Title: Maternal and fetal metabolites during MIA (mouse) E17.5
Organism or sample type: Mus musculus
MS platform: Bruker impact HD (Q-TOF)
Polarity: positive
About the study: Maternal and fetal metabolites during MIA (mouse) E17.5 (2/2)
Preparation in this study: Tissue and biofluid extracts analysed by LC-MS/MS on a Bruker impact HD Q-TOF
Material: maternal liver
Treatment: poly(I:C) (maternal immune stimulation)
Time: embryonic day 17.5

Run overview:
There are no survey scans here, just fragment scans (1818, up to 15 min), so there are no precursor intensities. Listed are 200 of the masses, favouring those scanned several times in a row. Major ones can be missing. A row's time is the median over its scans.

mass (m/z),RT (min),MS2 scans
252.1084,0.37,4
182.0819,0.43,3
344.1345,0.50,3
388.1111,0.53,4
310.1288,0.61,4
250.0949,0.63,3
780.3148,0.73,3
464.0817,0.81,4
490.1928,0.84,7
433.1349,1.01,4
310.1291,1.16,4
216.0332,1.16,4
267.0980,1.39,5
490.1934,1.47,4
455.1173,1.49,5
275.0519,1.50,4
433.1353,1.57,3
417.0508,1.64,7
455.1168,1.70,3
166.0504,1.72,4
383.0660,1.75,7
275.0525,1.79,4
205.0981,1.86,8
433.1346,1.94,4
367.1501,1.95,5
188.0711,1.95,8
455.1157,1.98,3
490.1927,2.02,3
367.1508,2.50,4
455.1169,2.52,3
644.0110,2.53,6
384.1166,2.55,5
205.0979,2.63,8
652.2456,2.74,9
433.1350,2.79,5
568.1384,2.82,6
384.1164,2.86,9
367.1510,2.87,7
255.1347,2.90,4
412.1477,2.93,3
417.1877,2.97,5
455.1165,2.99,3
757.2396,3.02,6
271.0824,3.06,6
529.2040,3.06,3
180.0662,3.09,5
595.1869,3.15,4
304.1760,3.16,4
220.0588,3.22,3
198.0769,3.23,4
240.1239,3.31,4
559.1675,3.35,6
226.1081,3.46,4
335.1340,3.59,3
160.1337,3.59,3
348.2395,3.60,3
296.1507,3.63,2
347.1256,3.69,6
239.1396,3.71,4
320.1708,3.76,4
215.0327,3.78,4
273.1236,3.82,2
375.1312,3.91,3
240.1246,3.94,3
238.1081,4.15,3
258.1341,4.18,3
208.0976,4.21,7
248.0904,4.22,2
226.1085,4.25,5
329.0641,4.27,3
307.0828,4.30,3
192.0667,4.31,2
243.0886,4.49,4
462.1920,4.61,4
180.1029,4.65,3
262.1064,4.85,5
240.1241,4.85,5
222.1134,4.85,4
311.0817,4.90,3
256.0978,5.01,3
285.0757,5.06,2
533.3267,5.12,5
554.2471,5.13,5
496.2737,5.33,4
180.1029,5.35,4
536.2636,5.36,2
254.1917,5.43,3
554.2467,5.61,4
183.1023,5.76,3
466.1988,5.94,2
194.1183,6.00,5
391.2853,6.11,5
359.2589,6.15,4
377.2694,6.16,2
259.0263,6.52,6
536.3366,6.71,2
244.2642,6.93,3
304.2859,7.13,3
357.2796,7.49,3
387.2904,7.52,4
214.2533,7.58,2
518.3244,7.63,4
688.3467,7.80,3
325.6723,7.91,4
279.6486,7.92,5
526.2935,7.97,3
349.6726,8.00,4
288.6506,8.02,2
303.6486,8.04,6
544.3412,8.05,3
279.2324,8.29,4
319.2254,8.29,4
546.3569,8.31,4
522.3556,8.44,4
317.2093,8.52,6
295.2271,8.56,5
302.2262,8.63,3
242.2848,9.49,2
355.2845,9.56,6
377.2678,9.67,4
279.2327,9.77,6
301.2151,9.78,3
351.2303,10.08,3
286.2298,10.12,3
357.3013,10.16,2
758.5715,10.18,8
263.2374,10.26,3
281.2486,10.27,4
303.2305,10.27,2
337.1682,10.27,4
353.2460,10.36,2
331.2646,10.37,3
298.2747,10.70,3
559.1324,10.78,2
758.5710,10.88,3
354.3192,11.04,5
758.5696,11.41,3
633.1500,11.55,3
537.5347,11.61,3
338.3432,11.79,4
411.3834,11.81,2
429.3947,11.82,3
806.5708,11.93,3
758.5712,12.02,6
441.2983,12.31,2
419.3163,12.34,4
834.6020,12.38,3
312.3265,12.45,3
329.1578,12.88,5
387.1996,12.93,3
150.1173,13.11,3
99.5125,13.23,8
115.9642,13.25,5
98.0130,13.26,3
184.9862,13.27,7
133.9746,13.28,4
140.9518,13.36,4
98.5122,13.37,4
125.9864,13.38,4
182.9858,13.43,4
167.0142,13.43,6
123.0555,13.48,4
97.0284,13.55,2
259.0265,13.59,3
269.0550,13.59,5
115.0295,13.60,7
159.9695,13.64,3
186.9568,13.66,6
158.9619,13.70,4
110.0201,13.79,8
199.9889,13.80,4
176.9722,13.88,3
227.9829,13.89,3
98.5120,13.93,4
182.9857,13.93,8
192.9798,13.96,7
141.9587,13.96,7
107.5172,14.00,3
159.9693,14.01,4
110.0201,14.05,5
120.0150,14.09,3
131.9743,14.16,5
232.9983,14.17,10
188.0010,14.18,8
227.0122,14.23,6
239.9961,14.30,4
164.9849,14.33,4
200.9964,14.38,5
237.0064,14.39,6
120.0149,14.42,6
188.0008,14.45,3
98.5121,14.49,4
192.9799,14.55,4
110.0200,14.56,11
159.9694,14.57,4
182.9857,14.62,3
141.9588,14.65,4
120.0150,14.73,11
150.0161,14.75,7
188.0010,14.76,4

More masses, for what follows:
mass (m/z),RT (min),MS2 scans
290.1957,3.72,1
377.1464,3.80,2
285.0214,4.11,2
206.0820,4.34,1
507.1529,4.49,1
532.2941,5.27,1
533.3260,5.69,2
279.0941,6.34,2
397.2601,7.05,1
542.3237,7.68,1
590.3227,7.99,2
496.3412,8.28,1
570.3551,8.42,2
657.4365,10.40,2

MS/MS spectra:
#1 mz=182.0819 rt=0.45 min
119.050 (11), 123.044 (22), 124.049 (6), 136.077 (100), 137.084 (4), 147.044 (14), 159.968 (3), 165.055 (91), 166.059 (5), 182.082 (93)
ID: Level 2: Tyrosine | C9H11NO3 | [M+H]+ | NC(Cc1ccc(O)cc1)C(=O)O. Belongs to Organic acids and derivatives / Carboxylic acids and derivatives.
Assigned peaks:
- 119.050: C8H7O+ (loss of CH5NO2)
- 123.044: C7H7O2+ (loss of C2H5NO)
- 136.077: C8H10NO+ (loss of CH2O2)
- 147.044: C9H7O2+ (loss of H2O + NH3)
- 165.055: C9H9O3+ (loss of NH3)
- 182.082: C9H12NO3+ (precursor)

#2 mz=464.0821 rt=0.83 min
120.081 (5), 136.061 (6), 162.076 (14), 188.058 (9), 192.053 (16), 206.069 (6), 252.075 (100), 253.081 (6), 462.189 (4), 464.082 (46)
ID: Level 3: C14H18N5O11P | [M+H]+ | 2-[[9-[(2S,3S,4R,5R)-3,4-dihydroxy-5-(phosphonooxymethyl)oxolan-2-yl]purin-6-yl]amino]butanedioic acid or isomer | O=C(O)CC(Nc1ncnc2c1ncn2C1OC(COP(=O)(O)O)C(O)C1O)C(=O)O. (Nucleosides, nucleotides, and analogues / Purine nucleotides)

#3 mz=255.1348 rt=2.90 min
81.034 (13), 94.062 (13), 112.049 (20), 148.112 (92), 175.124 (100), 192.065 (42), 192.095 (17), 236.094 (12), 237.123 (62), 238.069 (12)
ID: [M+H]+ of C12H18N2O4, probably pyrraline, NC(CCCCn1c(C=O)ccc1CO)C(=O)O. Estimated probability 0.79.
Assigned peaks:
- 81.034: C5H5O+ (loss of C7H14N2O3)
- 148.112: C10H14N+ (loss of C2H5NO4)
- 175.124: C11H15N2+ (loss of CH4O4)
- 192.065: C10H10NO3+
- 237.123: C12H17N2O3+ (loss of H2O)
Possible structures for C12H18N2O4 [M+H]+ (probability):
- pyrraline, NC(CCCCn1c(C=O)ccc1CO)C(=O)O (0.79)
- not listed (0.21)

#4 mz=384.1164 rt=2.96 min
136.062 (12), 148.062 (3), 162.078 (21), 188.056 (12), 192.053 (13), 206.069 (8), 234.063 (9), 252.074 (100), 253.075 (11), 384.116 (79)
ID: [M+H]+ of S-N6-succinyladenosine (C14H17N5O8); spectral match. O=C(O)CC(Nc1ncnc2c1ncn2C1OC(CO)C(O)C1O)C(=O)O Regioisomers cannot be ruled out by MS2. Belongs to Nucleosides, nucleotides, and analogues / Purine nucleosides.
Assigned peaks:
- 148.062: C6H6N5+
- 162.078: C7H8N5+
- 192.053: C7H6N5O2+ (loss of C7H12O6)
- 206.069: C8H8N5O2+ (loss of C6H10O6)
- 252.074: C9H10N5O4+ from *n1cnc2c(NC(CC(=O)O)C(=O)O)ncnc21
- 384.116: C14H18N5O8+ (precursor)

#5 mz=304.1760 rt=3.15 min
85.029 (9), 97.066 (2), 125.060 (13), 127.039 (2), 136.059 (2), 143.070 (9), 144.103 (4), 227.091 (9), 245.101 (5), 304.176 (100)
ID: Level 3: CAR 7:1;O2 | C14H25NO6 | [M+H]+. Only the carbons, unsaturation and extra oxygens of the chain are known.
Assigned peaks:
- 85.029: C4H5O2+
- 97.066: C6H9O+
- 125.060: C7H9O2+ (loss of C7H17NO4)
- 127.039: C6H7O3+ (loss of C8H19NO3)
- 143.070: C7H11O3+ (loss of C7H15NO3)
- 144.103: C7H14NO2+ (loss of C7H12O4)
- 227.091: C11H15O5+
- 245.101: C11H17O6+ (loss of C3H9N)
- 304.176: C14H26NO6+ (precursor)

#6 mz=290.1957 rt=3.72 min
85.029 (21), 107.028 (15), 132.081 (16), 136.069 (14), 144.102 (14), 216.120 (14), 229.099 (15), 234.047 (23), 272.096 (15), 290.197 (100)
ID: [M+H]+ of CAR 7:0;O, C14H27NO5 (rule-based lipid annotation).
Assigned peaks:
- 85.029: C4H5O2+
- 132.081: C9H10N+
- 144.102: C7H14NO2+ (loss of C7H14O3)
- 290.197: C14H28NO5+ (precursor)

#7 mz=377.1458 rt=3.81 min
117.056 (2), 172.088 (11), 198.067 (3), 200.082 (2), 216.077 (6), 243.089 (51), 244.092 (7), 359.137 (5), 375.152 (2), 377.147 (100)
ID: [M+H]+ of C17H20N4O6. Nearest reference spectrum Riboflavin, Cc1cc2nc3c(=O)[nH]c(=O)nc-3n(CC(O)C(O)C(O)CO)c2cc1C; the fit is partial, so an isomer is as likely. Compound class: Pteridines and derivatives.
Assigned peaks:
- 117.056: C5H9O3+
- 172.088: C10H10N3+
- 198.067: C11H8N3O+ (loss of C6H13NO5)
- 200.082: C11H10N3O+ (loss of C6H11NO5)
- 359.137: C17H19N4O5+ (loss of H2O)
- 377.147: C17H21N4O6+ (precursor)

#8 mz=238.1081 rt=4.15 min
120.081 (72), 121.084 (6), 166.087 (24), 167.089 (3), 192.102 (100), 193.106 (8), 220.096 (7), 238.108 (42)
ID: Tentatively N-lactoyl-phenylalanine, CC(O)C(=O)NC(Cc1ccccc1)C(=O)O (C12H15NO4, [M+H]+). Estimated probability 0.61. Class: Carboxylic acids and derivatives.
Assigned peaks:
- 120.081: C8H10N+ (loss of C4H6O4)
- 166.087: C9H12NO2+ (loss of C3H4O2)
- 192.102: C11H14NO2+ (loss of CH2O2)
- 220.096: C12H14NO3+ (loss of H2O)
- 238.108: C12H16NO4+ (precursor)
Possible structures for C12H15NO4 [M+H]+ (probability):
- N-lactoyl-phenylalanine, CC(O)C(=O)NC(Cc1ccccc1)C(=O)O (0.61)
- 3-hydroxypropionyl phenylalanine, O=C(CCO)NC(Cc1ccccc1)C(=O)O (0.07)
- not listed (0.32)

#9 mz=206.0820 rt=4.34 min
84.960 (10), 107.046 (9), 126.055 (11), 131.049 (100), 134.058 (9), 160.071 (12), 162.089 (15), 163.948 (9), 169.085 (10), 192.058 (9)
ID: Tentatively N-Cinnamoylglycine, O=C(O)CNC(=O)C=Cc1ccccc1 (C11H11NO3, [M+H]+). Estimated probability 0.52.
Assigned peaks:
- 126.055: C6H8NO2+ (loss of C5H4O)
- 131.049: C9H7O+ (loss of C2H5NO2)
Possible structures for C11H11NO3 [M+H]+ (probability):
- N-Cinnamoylglycine, O=C(O)CNC(=O)C=Cc1ccccc1 (0.52)
- not listed (0.48)

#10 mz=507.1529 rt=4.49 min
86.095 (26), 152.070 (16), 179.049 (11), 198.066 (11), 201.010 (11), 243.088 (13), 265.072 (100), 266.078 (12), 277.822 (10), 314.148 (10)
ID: [2M+Na]+ of C12H10N4O2, probably lumichrome, Cc1cc2nc3[nH]c(=O)[nH]c(=O)c3nc2cc1C. Estimated probability 0.75. Class: Pteridines and derivatives. This ion alone may not settle the call.
Assigned peaks:
- 179.049: C13H7O+

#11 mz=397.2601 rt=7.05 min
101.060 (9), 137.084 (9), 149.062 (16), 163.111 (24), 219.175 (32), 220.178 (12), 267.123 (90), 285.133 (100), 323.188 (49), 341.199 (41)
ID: Tentatively CC(C)(C)c1cc(CCC(=O)OCC(CO)(CO)CO)cc(C(C)(C)C)c1O or a related isomer (C22H36O6, [M+H]+). Estimated probability 0.53. Class: Fatty Acyls.
Assigned peaks:
- 101.060: C5H9O2+
- 163.111: C11H15O+
- 219.175: C15H23O+ (loss of C7H14O5)
- 267.123: C14H19O5+ (loss of C8H18O)
- 285.133: C14H21O6+ (loss of C8H16)
- 323.188: C18H27O5+ (loss of C4H10O)
- 341.199: C18H29O6+ (loss of C4H8)
Possible structures for C22H36O6 [M+H]+ (probability):
- CC(C)(C)c1cc(CCC(=O)OCC(CO)(CO)CO)cc(C(C)(C)C)c1O (0.44)
- not listed (0.56)

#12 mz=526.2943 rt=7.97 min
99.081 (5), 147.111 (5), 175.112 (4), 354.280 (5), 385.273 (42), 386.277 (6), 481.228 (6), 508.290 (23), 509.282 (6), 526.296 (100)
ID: Fragments are those of a lysophosphatidylethanolamine. Mass fits LPE 22:6, C27H44NO7P, as [M+H]+.
Assigned peaks:
- 99.081: C6H11O+
- 175.112: C12H15O+
- 385.273: C25H37O3+ (loss of C2H8NO4P)
- 526.296: C27H45NO7P+ (precursor)

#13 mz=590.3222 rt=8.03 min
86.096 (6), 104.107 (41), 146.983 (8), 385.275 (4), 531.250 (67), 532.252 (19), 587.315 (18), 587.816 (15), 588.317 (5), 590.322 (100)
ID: Likely the lipid LPC 22:6 (C30H50NO7P, [M+Na]+). Estimated probability 0.84.
Assigned peaks:
- 86.096: C5H12N+
- 104.107: C5H14NO+
- 146.983: C2H5NaO4P+
- 531.250: C27H41NaO7P+ (loss of C3H9N)
- 590.322: C30H50NNaO7P+ (precursor)

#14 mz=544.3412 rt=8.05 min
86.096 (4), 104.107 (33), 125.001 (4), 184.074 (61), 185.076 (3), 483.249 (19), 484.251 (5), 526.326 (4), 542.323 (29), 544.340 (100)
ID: Lipid LPC 20:4 (C28H50NO7P, [M+H]+); chains and positions are not fixed. Estimated probability 0.93.
Assigned peaks:
- 86.096: C5H12N+
- 104.107: C5H14NO+
- 125.001: C2H6O4P+
- 184.074: C5H15NO4P+
- 526.326: C28H49NO6P+ (loss of H2O)
- 544.340: C28H51NO7P+ (precursor)

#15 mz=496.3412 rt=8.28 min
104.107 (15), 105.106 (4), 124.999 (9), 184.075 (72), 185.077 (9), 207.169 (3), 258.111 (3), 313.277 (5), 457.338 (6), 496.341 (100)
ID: Lipid: LPC 16:0 (C24H50NO7P, [M+H]+).
Assigned peaks:
- 104.107: C5H14NO+
- 124.999: C2H6O4P+
- 496.341: C24H51NO7P+ (precursor)

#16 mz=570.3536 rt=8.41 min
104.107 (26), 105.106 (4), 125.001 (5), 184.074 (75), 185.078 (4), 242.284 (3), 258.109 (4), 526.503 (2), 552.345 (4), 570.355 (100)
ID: lysophosphatidylcholine; LPC 22:5; C30H52NO7P; [M+H]+.
Assigned peaks:
- 104.107: C5H14NO+
- 125.001: C2H6O4P+
- 184.074: C5H15NO4P+
- 242.284: C16H36N+
- 258.109: C8H21NO6P+
- 552.345: C30H51NO6P+ (loss of H2O)
- 570.355: C30H53NO7P+ (precursor)

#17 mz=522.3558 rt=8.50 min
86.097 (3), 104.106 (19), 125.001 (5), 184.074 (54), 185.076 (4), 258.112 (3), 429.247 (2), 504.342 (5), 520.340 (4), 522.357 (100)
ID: [M+H]+ of LPC 18:1, C26H52NO7P (rule-based lipid annotation). The chain is known only by its carbons and double bonds.
Assigned peaks:
- 86.097: C5H12N+
- 104.106: C5H14NO+
- 184.074: C5H15NO4P+
- 504.342: C26H51NO6P+ (loss of H2O)
- 522.357: C26H53NO7P+ (precursor)

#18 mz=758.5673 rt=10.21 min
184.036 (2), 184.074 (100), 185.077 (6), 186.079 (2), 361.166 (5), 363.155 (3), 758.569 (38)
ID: phosphatidylcholine; PC 34:2; C42H80NO8P; [M+H]+. Only the total of carbons and double bonds is known.
Assigned peaks:
- 184.074: C5H15NO4P+
- 758.569: C42H81NO8P+ (precursor)

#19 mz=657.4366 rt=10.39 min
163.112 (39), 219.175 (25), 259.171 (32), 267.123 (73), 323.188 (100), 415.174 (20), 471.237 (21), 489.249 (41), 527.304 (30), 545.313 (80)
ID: Tentatively CC(C)(C)c1cc(CCC(=O)OCC(CO)(CO)COC(=O)CCc2cc(C(C)(C)C)c(O)c(C(C)(C)C)c2)cc(C(C)(C)C)c1O or a related isomer (C39H60O8, [M+H]+). Estimated probability 0.52. Class: Benzene and substituted derivatives.
Assigned peaks:
- 163.112: C11H15O+
- 219.175: C15H23O+
- 259.171: C17H23O2+
- 267.123: C14H19O5+
- 323.188: C18H27O5+
- 415.174: C23H27O7+
- 471.237: C27H35O7+ (loss of C12H26O)
- 489.249: C27H37O8+ (loss of C12H24)
- 527.304: C31H43O7+ (loss of C8H18O)
- 545.313: C31H45O8+ (loss of C8H16)
Possible structures for C39H60O8 [M+H]+ (probability):
- CC(C)(C)c1cc(CCC(=O)OCC(CO)(CO)COC(=O)CCc2cc(C(C)(C)C)c(O)c(C(C)(C)C)c2)cc(C(C)(C)C)c1O (0.35)
- CC(C)(C)c1cc(CCC(=O)OCC(C)(COC(=O)CCc2cc(C(C)(C)C)c(O)c(C(C)(C)C)c2)C(O)O)cc(C(C)(C)C)c1O (0.04)
- not listed (0.61)

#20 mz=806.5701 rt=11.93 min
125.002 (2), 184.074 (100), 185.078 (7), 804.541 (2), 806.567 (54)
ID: phosphatidylcholine; PC 38:6; C46H80NO8P; [M+H]+. Only the total of carbons and double bonds is known.
Assigned peaks:
- 184.074: C5H15NO4P+
- 806.567: C46H81NO8P+ (precursor)

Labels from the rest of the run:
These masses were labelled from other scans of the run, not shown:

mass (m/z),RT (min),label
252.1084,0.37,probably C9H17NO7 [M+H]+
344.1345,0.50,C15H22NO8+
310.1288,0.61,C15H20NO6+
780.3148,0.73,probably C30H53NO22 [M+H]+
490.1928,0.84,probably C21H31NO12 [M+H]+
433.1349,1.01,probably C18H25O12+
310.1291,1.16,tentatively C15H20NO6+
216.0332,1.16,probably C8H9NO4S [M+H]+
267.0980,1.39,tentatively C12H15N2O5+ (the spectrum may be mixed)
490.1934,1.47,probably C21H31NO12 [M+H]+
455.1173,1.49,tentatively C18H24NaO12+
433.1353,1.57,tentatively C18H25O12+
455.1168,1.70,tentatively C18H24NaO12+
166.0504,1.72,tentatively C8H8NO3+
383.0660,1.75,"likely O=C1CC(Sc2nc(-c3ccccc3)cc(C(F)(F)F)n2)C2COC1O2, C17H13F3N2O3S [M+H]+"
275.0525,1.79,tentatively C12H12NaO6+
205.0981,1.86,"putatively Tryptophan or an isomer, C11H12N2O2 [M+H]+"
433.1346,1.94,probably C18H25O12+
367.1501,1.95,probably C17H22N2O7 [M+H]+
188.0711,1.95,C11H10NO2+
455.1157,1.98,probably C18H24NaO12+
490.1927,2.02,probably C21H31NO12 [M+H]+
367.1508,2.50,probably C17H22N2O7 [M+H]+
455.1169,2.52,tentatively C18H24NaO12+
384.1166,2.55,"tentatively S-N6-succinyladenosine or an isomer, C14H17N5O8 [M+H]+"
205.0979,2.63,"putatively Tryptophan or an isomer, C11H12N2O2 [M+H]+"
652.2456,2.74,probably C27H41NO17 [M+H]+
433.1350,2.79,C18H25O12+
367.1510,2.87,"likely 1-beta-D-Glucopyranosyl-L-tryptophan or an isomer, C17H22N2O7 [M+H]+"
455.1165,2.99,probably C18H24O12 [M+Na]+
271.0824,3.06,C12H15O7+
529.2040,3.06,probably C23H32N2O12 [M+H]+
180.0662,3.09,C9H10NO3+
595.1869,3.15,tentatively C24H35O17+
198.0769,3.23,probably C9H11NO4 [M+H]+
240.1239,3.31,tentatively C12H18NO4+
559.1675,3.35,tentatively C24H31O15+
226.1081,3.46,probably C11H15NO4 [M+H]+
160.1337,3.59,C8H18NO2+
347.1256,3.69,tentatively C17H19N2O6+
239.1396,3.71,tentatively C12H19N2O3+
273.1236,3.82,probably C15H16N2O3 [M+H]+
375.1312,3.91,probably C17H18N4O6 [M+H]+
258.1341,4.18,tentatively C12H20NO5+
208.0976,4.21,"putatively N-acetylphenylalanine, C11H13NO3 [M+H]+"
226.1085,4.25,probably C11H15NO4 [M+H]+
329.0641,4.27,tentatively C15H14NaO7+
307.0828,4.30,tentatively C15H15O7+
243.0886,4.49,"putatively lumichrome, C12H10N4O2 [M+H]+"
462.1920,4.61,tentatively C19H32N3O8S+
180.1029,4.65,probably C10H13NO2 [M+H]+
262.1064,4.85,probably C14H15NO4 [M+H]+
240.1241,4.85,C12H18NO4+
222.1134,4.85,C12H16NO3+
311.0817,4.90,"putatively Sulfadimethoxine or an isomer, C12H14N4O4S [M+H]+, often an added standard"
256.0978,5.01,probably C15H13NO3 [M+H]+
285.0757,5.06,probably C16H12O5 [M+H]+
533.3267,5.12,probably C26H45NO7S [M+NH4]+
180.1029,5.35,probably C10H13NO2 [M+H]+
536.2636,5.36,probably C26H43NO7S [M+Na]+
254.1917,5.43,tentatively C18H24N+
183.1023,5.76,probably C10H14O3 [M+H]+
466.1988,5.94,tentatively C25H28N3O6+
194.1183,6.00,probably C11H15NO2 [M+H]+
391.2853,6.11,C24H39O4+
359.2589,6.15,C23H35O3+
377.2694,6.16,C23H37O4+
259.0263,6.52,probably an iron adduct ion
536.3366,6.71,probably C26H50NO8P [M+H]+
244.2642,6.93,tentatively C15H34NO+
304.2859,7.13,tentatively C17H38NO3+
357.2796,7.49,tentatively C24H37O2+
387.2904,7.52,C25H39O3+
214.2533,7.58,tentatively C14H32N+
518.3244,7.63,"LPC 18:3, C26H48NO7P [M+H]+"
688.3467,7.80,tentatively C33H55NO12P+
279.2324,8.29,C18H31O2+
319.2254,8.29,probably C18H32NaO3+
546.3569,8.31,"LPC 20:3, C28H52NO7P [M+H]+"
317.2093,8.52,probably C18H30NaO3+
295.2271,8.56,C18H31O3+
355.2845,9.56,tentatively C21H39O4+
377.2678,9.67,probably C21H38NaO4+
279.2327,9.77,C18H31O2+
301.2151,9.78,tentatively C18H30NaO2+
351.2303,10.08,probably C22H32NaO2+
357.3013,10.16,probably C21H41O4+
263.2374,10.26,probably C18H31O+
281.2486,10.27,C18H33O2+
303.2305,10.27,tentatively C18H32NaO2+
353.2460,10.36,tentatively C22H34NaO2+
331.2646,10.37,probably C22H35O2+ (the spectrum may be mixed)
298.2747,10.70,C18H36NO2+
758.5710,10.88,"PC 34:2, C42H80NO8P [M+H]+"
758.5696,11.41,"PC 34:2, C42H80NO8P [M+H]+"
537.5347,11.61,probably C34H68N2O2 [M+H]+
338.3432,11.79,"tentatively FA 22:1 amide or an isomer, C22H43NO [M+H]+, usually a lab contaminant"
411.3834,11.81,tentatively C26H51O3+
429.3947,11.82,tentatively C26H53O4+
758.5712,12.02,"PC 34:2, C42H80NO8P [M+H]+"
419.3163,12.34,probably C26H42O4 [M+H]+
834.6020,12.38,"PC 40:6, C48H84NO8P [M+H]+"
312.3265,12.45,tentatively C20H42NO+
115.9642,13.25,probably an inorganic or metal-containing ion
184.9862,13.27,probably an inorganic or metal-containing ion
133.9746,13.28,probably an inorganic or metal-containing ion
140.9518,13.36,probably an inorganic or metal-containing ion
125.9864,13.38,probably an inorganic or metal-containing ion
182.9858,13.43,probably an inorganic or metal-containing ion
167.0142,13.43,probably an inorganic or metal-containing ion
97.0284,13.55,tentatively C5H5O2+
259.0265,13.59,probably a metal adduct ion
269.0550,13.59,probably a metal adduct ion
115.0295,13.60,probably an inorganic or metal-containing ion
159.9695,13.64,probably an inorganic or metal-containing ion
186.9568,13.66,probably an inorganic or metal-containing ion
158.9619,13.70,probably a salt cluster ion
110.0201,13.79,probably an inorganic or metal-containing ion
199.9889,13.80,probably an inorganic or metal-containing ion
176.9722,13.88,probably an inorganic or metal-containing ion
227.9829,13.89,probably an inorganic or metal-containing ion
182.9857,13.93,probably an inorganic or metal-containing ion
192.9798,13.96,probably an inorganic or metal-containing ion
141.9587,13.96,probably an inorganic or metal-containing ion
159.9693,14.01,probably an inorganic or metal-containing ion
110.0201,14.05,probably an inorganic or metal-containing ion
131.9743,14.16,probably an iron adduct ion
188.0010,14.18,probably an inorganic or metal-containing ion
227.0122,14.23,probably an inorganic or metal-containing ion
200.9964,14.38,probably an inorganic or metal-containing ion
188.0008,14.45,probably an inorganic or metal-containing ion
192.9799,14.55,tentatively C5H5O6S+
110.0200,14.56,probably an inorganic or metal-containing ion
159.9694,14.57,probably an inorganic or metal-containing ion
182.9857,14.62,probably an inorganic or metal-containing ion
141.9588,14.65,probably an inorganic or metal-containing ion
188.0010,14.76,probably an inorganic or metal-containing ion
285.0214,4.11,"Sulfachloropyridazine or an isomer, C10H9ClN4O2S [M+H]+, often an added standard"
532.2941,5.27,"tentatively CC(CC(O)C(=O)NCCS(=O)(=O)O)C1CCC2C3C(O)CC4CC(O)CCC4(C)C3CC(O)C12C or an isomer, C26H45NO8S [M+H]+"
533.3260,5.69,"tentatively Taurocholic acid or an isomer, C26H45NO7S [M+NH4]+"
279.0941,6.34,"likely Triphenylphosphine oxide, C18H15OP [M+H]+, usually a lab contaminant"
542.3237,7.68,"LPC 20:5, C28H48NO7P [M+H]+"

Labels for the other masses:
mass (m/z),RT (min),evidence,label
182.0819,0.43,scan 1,"putatively Tyrosine, C9H11NO3 [M+H]+"
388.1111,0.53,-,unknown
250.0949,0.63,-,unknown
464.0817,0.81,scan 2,"tentatively 2-[[9-[(2S,3S,4R,5R)-3,4-dihydroxy-5-(phosphonooxymethyl)oxolan-2-yl]purin-6-yl]amino]butanedioic acid or an isomer, C14H18N5O11P [M+H]+"
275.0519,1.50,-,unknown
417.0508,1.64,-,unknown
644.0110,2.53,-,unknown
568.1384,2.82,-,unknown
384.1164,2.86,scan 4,"putatively S-N6-succinyladenosine, C14H17N5O8 [M+H]+"
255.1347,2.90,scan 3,"likely pyrraline, C12H18N2O4 [M+H]+"
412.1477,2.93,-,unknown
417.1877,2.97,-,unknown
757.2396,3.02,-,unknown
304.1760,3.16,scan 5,"CAR 7:1;O2, C14H25NO6 [M+H]+"
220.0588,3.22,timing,probably [M+Na]+ of the molecule that gives 198.0769 (C9H11NO4)
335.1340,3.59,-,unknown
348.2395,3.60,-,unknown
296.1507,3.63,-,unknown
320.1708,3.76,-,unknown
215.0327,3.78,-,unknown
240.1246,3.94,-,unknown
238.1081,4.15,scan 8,"tentatively N-lactoyl-phenylalanine, C12H15NO4 [M+H]+"
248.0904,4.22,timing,probably [M+Na]+ of the molecule that gives 226.1085 (C11H15NO4)
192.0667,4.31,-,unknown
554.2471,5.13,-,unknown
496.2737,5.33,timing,probably [M+H-2H2O]+ of the molecule that gives 532.2941 (C26H45NO8S)
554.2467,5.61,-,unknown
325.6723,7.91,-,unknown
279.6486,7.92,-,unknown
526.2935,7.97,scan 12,"LPE 22:6, C27H44NO7P [M+H]+"
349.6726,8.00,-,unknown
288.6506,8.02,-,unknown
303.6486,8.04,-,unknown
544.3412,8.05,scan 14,"LPC 20:4, C28H50NO7P [M+H]+"
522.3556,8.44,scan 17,"LPC 18:1, C26H52NO7P [M+H]+"
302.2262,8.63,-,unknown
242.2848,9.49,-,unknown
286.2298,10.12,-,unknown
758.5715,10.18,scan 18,"PC 34:2, C42H80NO8P [M+H]+"
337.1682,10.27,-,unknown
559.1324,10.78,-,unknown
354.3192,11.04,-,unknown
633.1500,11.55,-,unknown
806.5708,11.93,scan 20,"PC 38:6, C46H80NO8P [M+H]+"
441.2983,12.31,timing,probably [M+Na]+ of the molecule that gives 419.3163 (C26H42O4)
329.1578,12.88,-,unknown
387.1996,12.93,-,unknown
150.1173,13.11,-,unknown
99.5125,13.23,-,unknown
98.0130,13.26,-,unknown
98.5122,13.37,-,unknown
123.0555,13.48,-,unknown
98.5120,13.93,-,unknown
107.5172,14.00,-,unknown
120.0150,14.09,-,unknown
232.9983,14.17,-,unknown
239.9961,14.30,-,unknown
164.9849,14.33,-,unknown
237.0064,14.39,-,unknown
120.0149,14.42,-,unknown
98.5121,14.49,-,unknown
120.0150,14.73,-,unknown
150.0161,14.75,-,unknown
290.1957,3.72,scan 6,"CAR 7:0;O, C14H27NO5 [M+H]+"
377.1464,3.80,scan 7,"tentatively Riboflavin or an isomer, C17H20N4O6 [M+H]+"
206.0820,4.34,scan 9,"tentatively N-Cinnamoylglycine, C11H11NO3 [M+H]+"
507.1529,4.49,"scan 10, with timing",probably [2M+Na]+ of the molecule that gives 243.0886 (putatively lumichrome)
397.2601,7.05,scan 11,"tentatively CC(C)(C)c1cc(CCC(=O)OCC(CO)(CO)CO)cc(C(C)(C)C)c1O or an isomer, C22H36O6 [M+H]+, usually a lab contaminant"
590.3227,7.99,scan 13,"likely LPC 22:6, C30H50NO7P [M+Na]+"
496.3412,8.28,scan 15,"LPC 16:0, C24H50NO7P [M+H]+"
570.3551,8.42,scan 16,"LPC 22:5, C30H52NO7P [M+H]+"
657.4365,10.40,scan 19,"tentatively CC(C)(C)c1cc(CCC(=O)OCC(CO)(CO)COC(=O)CCc2cc(C(C)(C)C)c(O)c(C(C)(C)C)c2)cc(C(C)(C)C)c1O or an isomer, C39H60O8 [M+H]+, usually a lab contaminant"

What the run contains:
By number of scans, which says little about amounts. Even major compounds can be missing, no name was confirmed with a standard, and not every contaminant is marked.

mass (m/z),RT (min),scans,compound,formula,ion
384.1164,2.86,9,putatively S-N6-succinyladenosine,C14H17N5O8,[M+H]+
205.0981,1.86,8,putatively Tryptophan or an isomer,C11H12N2O2,[M+H]+
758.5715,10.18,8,PC 34:2,C42H80NO8P,[M+H]+
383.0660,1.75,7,likely O=C1CC(Sc2nc(-c3ccccc3)cc(C(F)(F)F)n2)C2COC1O2,C17H13F3N2O3S,[M+H]+
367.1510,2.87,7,likely 1-beta-D-Glucopyranosyl-L-tryptophan or an isomer,C17H22N2O7,[M+H]+
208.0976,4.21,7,putatively N-acetylphenylalanine,C11H13NO3,[M+H]+
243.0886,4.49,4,putatively lumichrome,C12H10N4O2,[M+H]+
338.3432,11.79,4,"tentatively FA 22:1 amide or an isomer, usually a lab contaminant",C22H43NO,[M+H]+
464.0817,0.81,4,"tentatively 2-[[9-[(2S,3S,4R,5R)-3,4-dihydroxy-5-(phosphonooxymethyl)oxolan-2-yl]purin-6-yl]amino]butanedioic acid or an isomer",C14H18N5O11P,[M+H]+
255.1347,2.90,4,likely pyrraline,C12H18N2O4,[M+H]+
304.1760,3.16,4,CAR 7:1;O2,C14H25NO6,[M+H]+
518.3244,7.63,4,LPC 18:3,C26H48NO7P,[M+H]+
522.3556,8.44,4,LPC 18:1,C26H52NO7P,[M+H]+
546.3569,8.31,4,LPC 20:3,C28H52NO7P,[M+H]+
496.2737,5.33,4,tentatively CC(CC(O)C(=O)NCCS(=O)(=O)O)C1CCC2C3C(O)CC4CC(O)CCC4(C)C3CC(O)C12C or an isomer,C26H45NO8S,probably [M+H-2H2O]+
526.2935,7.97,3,LPE 22:6,C27H44NO7P,[M+H]+
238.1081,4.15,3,tentatively N-lactoyl-phenylalanine,C12H15NO4,[M+H]+
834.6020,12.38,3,PC 40:6,C48H84NO8P,[M+H]+
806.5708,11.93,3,PC 38:6,C46H80NO8P,[M+H]+
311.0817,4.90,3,"putatively Sulfadimethoxine or an isomer, often an added standard",C12H14N4O4S,[M+H]+
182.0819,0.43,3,putatively Tyrosine,C9H11NO3,[M+H]+
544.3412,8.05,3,LPC 20:4,C28H50NO7P,[M+H]+
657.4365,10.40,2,"tentatively CC(C)(C)c1cc(CCC(=O)OCC(CO)(CO)COC(=O)CCc2cc(C(C)(C)C)c(O)c(C(C)(C)C)c2)cc(C(C)(C)C)c1O or an isomer, usually a lab contaminant",C39H60O8,[M+H]+
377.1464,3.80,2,tentatively Riboflavin or an isomer,C17H20N4O6,[M+H]+
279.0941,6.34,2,"likely Triphenylphosphine oxide, usually a lab contaminant",C18H15OP,[M+H]+
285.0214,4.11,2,"Sulfachloropyridazine or an isomer, often an added standard",C10H9ClN4O2S,[M+H]+
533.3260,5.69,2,tentatively Taurocholic acid or an isomer,C26H45NO7S,[M+NH4]+
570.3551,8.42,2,LPC 22:5,C30H52NO7P,[M+H]+
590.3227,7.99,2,likely LPC 22:6,C30H50NO7P,[M+Na]+
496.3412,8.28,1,LPC 16:0,C24H50NO7P,[M+H]+
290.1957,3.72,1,CAR 7:0;O,C14H27NO5,[M+H]+
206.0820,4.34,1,tentatively N-Cinnamoylglycine,C11H11NO3,[M+H]+
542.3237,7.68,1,LPC 20:5,C28H48NO7P,[M+H]+
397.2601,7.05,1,"tentatively CC(C)(C)c1cc(CCC(=O)OCC(CO)(CO)CO)cc(C(C)(C)C)c1O or an isomer, usually a lab contaminant",C22H36O6,[M+H]+